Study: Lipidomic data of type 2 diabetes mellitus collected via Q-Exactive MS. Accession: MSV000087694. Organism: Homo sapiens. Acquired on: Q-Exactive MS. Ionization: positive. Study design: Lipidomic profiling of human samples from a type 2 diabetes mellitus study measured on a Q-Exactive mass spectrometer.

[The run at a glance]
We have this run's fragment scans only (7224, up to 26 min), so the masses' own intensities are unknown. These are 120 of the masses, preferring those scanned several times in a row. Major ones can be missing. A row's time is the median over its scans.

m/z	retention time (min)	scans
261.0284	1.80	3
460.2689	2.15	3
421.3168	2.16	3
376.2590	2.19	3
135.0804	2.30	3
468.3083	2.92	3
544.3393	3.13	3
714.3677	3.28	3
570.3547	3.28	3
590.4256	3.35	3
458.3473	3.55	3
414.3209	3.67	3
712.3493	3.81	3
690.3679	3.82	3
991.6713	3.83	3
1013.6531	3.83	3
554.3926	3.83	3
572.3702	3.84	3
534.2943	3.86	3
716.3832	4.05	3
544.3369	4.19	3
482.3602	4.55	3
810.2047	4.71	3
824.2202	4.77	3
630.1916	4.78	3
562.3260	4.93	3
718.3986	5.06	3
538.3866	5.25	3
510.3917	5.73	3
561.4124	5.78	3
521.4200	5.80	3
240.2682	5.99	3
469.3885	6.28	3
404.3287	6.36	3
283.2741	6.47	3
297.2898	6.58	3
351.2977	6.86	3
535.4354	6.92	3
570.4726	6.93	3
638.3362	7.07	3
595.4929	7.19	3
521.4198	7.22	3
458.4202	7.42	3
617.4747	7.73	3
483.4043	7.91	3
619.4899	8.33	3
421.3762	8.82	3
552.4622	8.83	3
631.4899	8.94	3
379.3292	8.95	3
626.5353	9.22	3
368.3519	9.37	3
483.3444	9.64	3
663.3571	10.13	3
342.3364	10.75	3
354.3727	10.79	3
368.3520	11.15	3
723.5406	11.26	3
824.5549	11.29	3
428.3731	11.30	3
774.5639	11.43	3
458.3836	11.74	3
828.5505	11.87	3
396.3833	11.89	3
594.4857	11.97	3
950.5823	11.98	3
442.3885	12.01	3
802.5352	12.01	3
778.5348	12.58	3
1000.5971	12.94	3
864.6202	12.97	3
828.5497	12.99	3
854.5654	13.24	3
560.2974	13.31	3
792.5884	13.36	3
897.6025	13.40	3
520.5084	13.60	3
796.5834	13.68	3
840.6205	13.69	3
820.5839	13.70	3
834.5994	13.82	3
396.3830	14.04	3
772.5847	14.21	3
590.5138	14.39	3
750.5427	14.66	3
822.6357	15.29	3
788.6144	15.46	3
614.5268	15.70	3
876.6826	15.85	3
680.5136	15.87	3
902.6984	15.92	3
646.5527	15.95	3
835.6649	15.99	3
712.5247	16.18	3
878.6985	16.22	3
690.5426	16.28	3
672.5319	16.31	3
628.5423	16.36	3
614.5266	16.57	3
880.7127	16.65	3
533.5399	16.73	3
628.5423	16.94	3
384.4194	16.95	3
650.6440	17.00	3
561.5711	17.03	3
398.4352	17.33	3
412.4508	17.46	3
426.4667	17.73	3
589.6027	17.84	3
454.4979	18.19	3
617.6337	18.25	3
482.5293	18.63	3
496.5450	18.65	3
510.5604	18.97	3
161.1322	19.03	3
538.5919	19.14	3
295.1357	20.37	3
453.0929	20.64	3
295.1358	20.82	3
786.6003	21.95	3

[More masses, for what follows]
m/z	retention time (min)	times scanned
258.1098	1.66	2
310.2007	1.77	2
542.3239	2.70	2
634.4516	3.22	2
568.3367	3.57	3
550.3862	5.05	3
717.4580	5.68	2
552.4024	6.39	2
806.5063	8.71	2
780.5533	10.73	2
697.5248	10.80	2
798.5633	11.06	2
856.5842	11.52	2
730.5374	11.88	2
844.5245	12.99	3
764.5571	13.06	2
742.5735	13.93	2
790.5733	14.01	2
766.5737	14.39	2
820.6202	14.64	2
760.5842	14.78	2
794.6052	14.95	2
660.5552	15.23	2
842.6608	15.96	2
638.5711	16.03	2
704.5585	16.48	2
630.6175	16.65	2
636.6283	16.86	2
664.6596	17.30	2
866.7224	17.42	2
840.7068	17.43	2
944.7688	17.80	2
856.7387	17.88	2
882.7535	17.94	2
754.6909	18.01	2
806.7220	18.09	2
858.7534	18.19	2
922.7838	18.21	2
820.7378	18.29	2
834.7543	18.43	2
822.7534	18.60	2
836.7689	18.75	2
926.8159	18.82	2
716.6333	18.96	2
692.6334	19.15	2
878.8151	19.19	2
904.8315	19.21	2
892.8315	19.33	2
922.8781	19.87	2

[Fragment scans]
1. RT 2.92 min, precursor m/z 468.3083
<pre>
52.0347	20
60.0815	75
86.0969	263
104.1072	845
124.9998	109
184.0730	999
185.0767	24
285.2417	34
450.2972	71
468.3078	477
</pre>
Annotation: Assigned ions: 184.0730 C5H15NO4P+, 124.9998 C2H6O4P+, 104.1072 C5H14NO+, 86.0969 C5H12N+. Fragments are those of a lysophosphatidylcholine. Mass fits LPC 14:0, C22H46NO7P, as [M+H]+. The spectrum gives chain length, not branching or attachment site.

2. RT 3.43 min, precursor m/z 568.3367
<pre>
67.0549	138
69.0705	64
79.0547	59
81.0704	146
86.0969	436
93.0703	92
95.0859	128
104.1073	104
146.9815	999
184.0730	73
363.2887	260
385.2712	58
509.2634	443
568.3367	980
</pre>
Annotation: Assigned product ions: 509.2634 C25H43NaO7P+, 363.2887 C21H40NaO3+, 146.9815 C2H5NaO4P+, 86.0969 C5H12N+, 81.0704 C6H9+, 67.0549 C5H7+. Lipid LPC 20:3 (C28H52NO7P, [M+Na]+); chains and positions are not fixed. (p = 0.90)

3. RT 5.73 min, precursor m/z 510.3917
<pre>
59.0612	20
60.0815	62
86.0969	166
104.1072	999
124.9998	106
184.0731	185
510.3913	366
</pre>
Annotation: Characteristic ions: 184.0731 phosphocholine head group, 104.1072 choline. Lipid LPC O-18:0 (C26H56NO6P, [M+H]+), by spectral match. Branching and the place of the chain on the backbone are not determined.

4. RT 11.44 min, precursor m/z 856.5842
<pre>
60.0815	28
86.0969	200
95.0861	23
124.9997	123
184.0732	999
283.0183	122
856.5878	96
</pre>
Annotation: Fragments: 184.0732 C5H15NO4P+, 124.9997 C2H6O4P+, 86.0969 C5H12N+. PC 42:9, C50H82NO8P, [M+H]+; phosphatidylcholine by its class-specific fragments. Sum composition; the individual chains are not resolved.

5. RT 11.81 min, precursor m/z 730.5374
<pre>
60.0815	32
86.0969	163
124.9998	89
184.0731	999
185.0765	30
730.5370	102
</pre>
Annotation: Fragment formulas: 184.0731 C5H15NO4P+, 86.0969 C5H12N+. Lipid: PC 32:2 (C40H76NO8P, [M+H]+). Sum composition; the individual chains are not resolved.

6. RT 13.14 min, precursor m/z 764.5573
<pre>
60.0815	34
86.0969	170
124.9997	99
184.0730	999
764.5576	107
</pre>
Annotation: Fragments: 184.0730 C5H15NO4P+, 124.9997 C2H6O4P+, 86.0969 C5H12N+. Level 3: PC O-36:6 | C44H78NO7P | [M+H]+. Only the total of carbons and double bonds is known.

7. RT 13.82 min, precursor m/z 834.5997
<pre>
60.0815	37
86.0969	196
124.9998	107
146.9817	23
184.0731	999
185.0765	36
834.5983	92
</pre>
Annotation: Lipid PC 40:6 (C48H84NO8P, [M+H]+); chains and positions are not fixed. (p = 0.98)

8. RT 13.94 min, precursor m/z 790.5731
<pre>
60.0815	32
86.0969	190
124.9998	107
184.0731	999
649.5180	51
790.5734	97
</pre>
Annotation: Peaks explained: 184.0731 C5H15NO4P+, 124.9998 C2H6O4P+, 86.0969 C5H12N+. Level 3: PC O-38:7 | C46H80NO7P | [M+H]+.

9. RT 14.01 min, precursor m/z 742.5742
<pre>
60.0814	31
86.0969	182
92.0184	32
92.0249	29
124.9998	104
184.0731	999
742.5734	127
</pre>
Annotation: Fragment formulas: 184.0731 C5H15NO4P+, 124.9998 C2H6O4P+, 86.0969 C5H12N+. Level 3: PC O-34:3 | C42H80NO7P | [M+H]+. Sum composition; the individual chains are not resolved.

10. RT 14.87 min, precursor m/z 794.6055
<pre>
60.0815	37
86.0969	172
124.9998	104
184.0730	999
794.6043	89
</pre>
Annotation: Peaks explained: 184.0730 C5H15NO4P+, 124.9998 C2H6O4P+, 86.0969 C5H12N+. Lipid: PC O-38:5 (C46H84NO7P, [M+H]+). Sum composition; the individual chains are not resolved.

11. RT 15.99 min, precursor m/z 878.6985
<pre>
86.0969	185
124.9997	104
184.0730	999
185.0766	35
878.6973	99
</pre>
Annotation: Fragments: 184.0730 C5H15NO4P+, 124.9997 C2H6O4P+, 86.0969 C5H12N+. ether phosphatidylcholine; PC O-44:5; C52H96NO7P; [M+H]+.

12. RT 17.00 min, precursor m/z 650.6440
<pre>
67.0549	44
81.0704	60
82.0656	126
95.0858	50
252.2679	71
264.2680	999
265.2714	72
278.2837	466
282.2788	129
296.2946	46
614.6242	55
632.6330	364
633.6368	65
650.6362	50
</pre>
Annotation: Fragments: 614.6242 C42H80NO+, 282.2788 C18H36NO+, 82.0656 C5H8N+, 81.0704 C6H9+. Cer 42:1;O2, C42H83NO3, [M+H]+; ceramide by its class-specific fragments.

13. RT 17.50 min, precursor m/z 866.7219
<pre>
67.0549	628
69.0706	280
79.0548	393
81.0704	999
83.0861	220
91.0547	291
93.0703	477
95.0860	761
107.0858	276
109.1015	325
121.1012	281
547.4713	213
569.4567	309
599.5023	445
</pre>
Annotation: Peaks explained: 95.0860 C7H11+, 81.0704 C6H9+, 67.0549 C5H7+. triacylglycerol; TG 52:7; C55H92O6; [M+NH4]+.

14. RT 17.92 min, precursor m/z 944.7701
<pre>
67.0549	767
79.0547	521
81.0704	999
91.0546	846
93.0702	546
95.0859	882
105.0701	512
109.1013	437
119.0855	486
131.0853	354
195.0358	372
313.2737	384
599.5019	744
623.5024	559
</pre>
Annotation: Peaks explained: 95.0859 C7H11+, 91.0546 C7H7+, 81.0704 C6H9+, 67.0549 C5H7+. [M+NH4]+ of TG 58:10, C61H98O6 (rule-based lipid annotation). Only the total of carbons and double bonds is known.

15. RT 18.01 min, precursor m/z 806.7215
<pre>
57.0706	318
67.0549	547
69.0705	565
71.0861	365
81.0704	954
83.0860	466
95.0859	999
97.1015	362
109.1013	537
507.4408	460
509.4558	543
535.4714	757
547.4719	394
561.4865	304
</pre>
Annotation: Fragment formulas: 95.0859 C7H11+, 81.0704 C6H9+, 69.0705 C5H9+, 67.0549 C5H7+. Lipid: TG 47:2 (C50H92O6, [M+NH4]+).

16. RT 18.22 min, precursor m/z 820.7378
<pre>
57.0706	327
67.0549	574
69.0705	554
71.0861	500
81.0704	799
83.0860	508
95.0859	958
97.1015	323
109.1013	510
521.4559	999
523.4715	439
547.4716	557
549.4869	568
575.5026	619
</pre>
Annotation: Level 3: TG 48:2 | C51H94O6 | [M+NH4]+.

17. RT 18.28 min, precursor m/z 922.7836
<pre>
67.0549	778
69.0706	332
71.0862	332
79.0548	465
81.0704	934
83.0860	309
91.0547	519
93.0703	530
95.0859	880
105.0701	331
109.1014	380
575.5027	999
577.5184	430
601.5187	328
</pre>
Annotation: Fragment formulas: 95.0859 C7H11+, 81.0704 C6H9+, 67.0549 C5H7+. [M+NH4]+ of TG 56:7, C59H100O6 (rule-based lipid annotation).

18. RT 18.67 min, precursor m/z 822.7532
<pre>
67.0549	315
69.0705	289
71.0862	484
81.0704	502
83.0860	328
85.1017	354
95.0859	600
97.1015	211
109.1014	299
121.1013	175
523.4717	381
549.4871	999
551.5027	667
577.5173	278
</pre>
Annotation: Assigned ions: 95.0859 C7H11+, 81.0704 C6H9+. Level 3: TG 48:1 | C51H96O6 | [M+NH4]+.

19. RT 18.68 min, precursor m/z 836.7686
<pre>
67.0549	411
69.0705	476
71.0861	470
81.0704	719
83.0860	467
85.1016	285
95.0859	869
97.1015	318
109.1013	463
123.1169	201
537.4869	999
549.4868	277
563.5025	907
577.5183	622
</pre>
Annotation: Peaks explained: 95.0859 C7H11+, 81.0704 C6H9+. Lipid: TG 49:1 (C52H98O6, [M+NH4]+).

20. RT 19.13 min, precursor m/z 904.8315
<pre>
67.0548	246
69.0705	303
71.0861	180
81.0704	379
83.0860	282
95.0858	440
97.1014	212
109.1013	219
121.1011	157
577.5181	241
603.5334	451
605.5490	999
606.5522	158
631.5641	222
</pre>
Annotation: triacylglycerol; TG 54:2; C57H106O6; [M+NH4]+.

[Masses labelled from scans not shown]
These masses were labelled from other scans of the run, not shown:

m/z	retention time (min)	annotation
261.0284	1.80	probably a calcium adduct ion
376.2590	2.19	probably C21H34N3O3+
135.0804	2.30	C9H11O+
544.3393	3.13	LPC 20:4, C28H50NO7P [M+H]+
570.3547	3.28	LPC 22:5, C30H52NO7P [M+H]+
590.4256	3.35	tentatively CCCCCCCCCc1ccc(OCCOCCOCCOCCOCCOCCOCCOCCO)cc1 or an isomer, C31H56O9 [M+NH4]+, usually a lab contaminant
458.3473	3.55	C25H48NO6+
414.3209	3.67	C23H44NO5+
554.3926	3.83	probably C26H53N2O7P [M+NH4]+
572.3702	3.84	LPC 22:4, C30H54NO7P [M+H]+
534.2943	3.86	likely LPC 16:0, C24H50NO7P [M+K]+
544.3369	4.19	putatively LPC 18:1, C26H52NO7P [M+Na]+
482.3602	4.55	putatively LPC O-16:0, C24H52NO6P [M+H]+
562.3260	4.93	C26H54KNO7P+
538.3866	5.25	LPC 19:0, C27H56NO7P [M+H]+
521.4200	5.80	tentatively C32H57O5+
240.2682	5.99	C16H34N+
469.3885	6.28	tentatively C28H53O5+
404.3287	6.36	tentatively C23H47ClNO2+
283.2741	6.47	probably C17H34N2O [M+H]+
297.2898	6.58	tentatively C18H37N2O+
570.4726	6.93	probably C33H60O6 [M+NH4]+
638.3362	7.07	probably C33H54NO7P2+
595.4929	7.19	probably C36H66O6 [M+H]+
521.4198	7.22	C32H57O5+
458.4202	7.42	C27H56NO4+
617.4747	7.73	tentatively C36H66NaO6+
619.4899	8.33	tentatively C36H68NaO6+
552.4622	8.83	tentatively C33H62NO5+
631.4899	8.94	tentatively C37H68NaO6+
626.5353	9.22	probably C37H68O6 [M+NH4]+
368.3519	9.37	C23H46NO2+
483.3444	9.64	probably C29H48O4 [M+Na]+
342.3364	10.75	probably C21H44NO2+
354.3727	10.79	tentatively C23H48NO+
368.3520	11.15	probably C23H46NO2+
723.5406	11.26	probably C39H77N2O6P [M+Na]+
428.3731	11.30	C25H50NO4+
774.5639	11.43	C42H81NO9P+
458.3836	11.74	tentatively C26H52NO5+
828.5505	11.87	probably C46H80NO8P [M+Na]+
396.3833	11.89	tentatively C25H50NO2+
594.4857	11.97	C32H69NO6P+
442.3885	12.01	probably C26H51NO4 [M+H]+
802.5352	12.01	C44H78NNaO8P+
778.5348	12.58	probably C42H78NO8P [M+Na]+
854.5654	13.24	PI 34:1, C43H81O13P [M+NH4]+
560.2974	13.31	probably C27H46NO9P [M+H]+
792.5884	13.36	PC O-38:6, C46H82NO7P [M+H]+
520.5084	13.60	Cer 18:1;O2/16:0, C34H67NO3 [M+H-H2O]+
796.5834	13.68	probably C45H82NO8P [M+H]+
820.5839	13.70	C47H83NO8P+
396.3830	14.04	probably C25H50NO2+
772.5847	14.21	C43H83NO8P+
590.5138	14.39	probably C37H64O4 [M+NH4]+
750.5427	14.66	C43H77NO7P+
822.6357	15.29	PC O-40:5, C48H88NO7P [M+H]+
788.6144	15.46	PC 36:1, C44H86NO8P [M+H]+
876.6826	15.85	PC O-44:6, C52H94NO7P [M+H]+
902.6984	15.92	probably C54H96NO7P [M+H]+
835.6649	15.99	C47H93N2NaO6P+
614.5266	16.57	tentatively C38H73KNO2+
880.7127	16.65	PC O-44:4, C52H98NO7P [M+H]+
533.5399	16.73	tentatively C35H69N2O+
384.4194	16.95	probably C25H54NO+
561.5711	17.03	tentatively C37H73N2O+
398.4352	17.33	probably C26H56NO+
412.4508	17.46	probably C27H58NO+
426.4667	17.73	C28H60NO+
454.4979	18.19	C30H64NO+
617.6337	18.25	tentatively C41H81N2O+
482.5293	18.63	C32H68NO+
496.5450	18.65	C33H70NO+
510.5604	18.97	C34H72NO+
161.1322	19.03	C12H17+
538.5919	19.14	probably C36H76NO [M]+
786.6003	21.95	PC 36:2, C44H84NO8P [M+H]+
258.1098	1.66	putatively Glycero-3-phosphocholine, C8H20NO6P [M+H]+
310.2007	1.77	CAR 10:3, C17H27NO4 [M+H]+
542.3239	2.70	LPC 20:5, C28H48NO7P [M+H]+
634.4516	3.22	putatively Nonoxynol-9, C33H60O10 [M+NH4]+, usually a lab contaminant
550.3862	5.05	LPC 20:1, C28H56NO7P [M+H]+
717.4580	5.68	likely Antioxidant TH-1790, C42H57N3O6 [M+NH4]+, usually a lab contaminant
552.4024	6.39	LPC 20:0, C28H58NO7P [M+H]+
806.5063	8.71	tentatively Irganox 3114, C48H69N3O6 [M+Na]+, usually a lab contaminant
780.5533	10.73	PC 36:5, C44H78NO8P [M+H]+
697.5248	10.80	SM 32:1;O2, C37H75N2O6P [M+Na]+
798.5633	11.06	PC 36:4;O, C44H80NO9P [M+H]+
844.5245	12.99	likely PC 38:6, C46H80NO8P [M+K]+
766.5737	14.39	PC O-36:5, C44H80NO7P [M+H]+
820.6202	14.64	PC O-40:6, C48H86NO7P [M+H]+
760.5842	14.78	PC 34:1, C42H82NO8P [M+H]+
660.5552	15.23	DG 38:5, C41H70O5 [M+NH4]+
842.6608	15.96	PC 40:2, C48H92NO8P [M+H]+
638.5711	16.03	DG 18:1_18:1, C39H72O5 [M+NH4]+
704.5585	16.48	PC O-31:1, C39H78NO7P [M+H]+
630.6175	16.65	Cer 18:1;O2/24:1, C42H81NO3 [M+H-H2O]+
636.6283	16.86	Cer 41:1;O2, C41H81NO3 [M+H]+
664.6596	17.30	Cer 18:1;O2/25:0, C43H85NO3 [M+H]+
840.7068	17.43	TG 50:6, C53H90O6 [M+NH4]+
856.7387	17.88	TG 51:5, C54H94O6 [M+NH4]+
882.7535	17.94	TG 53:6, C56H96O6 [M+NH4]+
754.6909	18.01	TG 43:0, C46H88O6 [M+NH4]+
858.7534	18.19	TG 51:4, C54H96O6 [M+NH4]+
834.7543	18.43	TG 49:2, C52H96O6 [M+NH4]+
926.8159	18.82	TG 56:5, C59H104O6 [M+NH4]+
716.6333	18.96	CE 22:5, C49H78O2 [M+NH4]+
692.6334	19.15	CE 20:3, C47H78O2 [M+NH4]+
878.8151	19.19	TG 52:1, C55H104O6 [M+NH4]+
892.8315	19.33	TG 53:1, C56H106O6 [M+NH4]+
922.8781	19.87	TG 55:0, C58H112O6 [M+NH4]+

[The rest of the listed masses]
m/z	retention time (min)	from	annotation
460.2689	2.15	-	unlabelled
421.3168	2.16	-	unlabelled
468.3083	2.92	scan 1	LPC 14:0, C22H46NO7P [M+H]+
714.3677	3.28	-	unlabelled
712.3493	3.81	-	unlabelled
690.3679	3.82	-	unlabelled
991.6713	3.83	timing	probably [2M+H]+ of the molecule that gives 534.2943 (likely LPC 16:0)
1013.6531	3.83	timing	probably [2M+Na]+ of the molecule that gives 534.2943 (likely LPC 16:0)
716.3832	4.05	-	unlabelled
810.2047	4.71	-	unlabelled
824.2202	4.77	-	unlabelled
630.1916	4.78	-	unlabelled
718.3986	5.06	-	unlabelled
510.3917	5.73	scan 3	putatively LPC O-18:0, C26H56NO6P [M+H]+
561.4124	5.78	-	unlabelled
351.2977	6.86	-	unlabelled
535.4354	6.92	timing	probably [M+H-H2O]+ of the molecule that gives 570.4726 (C33H60O6)
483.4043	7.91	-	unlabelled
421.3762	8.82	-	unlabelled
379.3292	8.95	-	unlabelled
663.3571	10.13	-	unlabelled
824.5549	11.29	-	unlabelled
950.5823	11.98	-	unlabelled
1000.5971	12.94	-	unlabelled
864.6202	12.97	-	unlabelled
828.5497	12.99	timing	probably [M+Na]+ of the molecule that gives 844.5245 (likely PC 38:6)
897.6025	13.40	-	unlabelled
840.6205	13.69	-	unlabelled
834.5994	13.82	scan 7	PC 40:6, C48H84NO8P [M+H]+
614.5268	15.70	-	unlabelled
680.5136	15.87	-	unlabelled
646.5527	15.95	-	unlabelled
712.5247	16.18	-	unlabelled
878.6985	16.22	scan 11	PC O-44:5, C52H96NO7P [M+H]+
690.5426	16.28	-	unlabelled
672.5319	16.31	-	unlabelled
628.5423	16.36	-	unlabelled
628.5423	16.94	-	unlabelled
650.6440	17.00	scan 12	Cer 42:1;O2, C42H83NO3 [M+H]+
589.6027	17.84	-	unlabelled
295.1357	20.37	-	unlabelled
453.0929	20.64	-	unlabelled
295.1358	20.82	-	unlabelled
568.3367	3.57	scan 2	LPC 20:3, C28H52NO7P [M+Na]+
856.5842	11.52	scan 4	PC 42:9, C50H82NO8P [M+H]+
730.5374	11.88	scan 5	PC 32:2, C40H76NO8P [M+H]+
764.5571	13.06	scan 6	PC O-36:6, C44H78NO7P [M+H]+
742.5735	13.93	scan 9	PC O-34:3, C42H80NO7P [M+H]+
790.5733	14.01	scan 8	PC O-38:7, C46H80NO7P [M+H]+
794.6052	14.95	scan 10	PC O-38:5, C46H84NO7P [M+H]+
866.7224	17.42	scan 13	TG 52:7, C55H92O6 [M+NH4]+
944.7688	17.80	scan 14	TG 58:10, C61H98O6 [M+NH4]+
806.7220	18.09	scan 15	TG 47:2, C50H92O6 [M+NH4]+
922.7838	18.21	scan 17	TG 56:7, C59H100O6 [M+NH4]+
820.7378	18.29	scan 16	TG 48:2, C51H94O6 [M+NH4]+
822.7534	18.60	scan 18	TG 48:1, C51H96O6 [M+NH4]+
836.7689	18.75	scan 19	TG 49:1, C52H98O6 [M+NH4]+
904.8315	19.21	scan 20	TG 54:2, C57H106O6 [M+NH4]+

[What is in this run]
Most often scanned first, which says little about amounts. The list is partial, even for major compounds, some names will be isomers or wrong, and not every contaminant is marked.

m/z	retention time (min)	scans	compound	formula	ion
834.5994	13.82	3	PC 40:6	C48H84NO8P	[M+H]+
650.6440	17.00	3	Cer 42:1;O2	C42H83NO3	[M+H]+
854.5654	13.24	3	PI 34:1	C43H81O13P	[M+NH4]+
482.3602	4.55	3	putatively LPC O-16:0	C24H52NO6P	[M+H]+
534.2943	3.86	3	likely LPC 16:0	C24H50NO7P	[M+K]+
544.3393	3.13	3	LPC 20:4	C28H50NO7P	[M+H]+
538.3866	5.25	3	LPC 19:0	C27H56NO7P	[M+H]+
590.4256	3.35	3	tentatively CCCCCCCCCc1ccc(OCCOCCOCCOCCOCCOCCOCCOCCO)cc1 or an isomer, usually a lab contaminant	C31H56O9	[M+NH4]+
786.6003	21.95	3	PC 36:2	C44H84NO8P	[M+H]+
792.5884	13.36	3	PC O-38:6	C46H82NO7P	[M+H]+
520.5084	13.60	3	Cer 18:1;O2/16:0	C34H67NO3	[M+H-H2O]+
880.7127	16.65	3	PC O-44:4	C52H98NO7P	[M+H]+
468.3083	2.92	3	LPC 14:0	C22H46NO7P	[M+H]+
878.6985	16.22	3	PC O-44:5	C52H96NO7P	[M+H]+
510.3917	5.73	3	putatively LPC O-18:0	C26H56NO6P	[M+H]+
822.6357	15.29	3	PC O-40:5	C48H88NO7P	[M+H]+
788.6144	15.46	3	PC 36:1	C44H86NO8P	[M+H]+
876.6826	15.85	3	PC O-44:6	C52H94NO7P	[M+H]+
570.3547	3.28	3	LPC 22:5	C30H52NO7P	[M+H]+
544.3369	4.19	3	putatively LPC 18:1	C26H52NO7P	[M+Na]+
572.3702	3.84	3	LPC 22:4	C30H54NO7P	[M+H]+
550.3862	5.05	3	LPC 20:1	C28H56NO7P	[M+H]+
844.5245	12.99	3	likely PC 38:6	C46H80NO8P	[M+K]+
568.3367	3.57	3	LPC 20:3	C28H52NO7P	[M+Na]+
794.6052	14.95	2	PC O-38:5	C46H84NO7P	[M+H]+
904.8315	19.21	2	TG 54:2	C57H106O6	[M+NH4]+
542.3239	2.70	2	LPC 20:5	C28H48NO7P	[M+H]+
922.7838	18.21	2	TG 56:7	C59H100O6	[M+NH4]+
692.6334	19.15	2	CE 20:3	C47H78O2	[M+NH4]+
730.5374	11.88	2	PC 32:2	C40H76NO8P	[M+H]+
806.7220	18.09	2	TG 47:2	C50H92O6	[M+NH4]+
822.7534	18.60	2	TG 48:1	C51H96O6	[M+NH4]+
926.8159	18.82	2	TG 56:5	C59H104O6	[M+NH4]+
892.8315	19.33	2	TG 53:1	C56H106O6	[M+NH4]+
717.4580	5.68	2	likely Antioxidant TH-1790, usually a lab contaminant	C42H57N3O6	[M+NH4]+
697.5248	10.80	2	SM 32:1;O2	C37H75N2O6P	[M+Na]+
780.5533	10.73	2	PC 36:5	C44H78NO8P	[M+H]+
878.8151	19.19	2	TG 52:1	C55H104O6	[M+NH4]+
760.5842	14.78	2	PC 34:1	C42H82NO8P	[M+H]+
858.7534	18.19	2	TG 51:4	C54H96O6	[M+NH4]+
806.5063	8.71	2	tentatively Irganox 3114, usually a lab contaminant	C48H69N3O6	[M+Na]+
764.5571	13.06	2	PC O-36:6	C44H78NO7P	[M+H]+
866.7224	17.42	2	TG 52:7	C55H92O6	[M+NH4]+
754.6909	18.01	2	TG 43:0	C46H88O6	[M+NH4]+
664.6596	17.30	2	Cer 18:1;O2/25:0	C43H85NO3	[M+H]+
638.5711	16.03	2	DG 18:1_18:1	C39H72O5	[M+NH4]+
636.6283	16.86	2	Cer 41:1;O2	C41H81NO3	[M+H]+
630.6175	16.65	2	Cer 18:1;O2/24:1	C42H81NO3	[M+H-H2O]+
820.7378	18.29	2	TG 48:2	C51H94O6	[M+NH4]+
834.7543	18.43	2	TG 49:2	C52H96O6	[M+NH4]+
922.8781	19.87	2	TG 55:0	C58H112O6	[M+NH4]+
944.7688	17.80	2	TG 58:10	C61H98O6	[M+NH4]+
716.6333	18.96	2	CE 22:5	C49H78O2	[M+NH4]+
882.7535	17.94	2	TG 53:6	C56H96O6	[M+NH4]+
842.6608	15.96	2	PC 40:2	C48H92NO8P	[M+H]+
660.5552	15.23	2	DG 38:5	C41H70O5	[M+NH4]+
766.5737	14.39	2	PC O-36:5	C44H80NO7P	[M+H]+
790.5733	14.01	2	PC O-38:7	C46H80NO7P	[M+H]+
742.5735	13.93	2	PC O-34:3	C42H80NO7P	[M+H]+
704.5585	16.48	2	PC O-31:1	C39H78NO7P	[M+H]+
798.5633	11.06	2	PC 36:4;O	C44H80NO9P	[M+H]+
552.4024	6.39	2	LPC 20:0	C28H58NO7P	[M+H]+
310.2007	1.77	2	CAR 10:3	C17H27NO4	[M+H]+
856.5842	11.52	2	PC 42:9	C50H82NO8P	[M+H]+
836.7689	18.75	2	TG 49:1	C52H98O6	[M+NH4]+
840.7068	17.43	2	TG 50:6	C53H90O6	[M+NH4]+
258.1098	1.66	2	putatively Glycero-3-phosphocholine	C8H20NO6P	[M+H]+
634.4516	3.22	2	putatively Nonoxynol-9, usually a lab contaminant	C33H60O10	[M+NH4]+
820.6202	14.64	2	PC O-40:6	C48H86NO7P	[M+H]+
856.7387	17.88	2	TG 51:5	C54H94O6	[M+NH4]+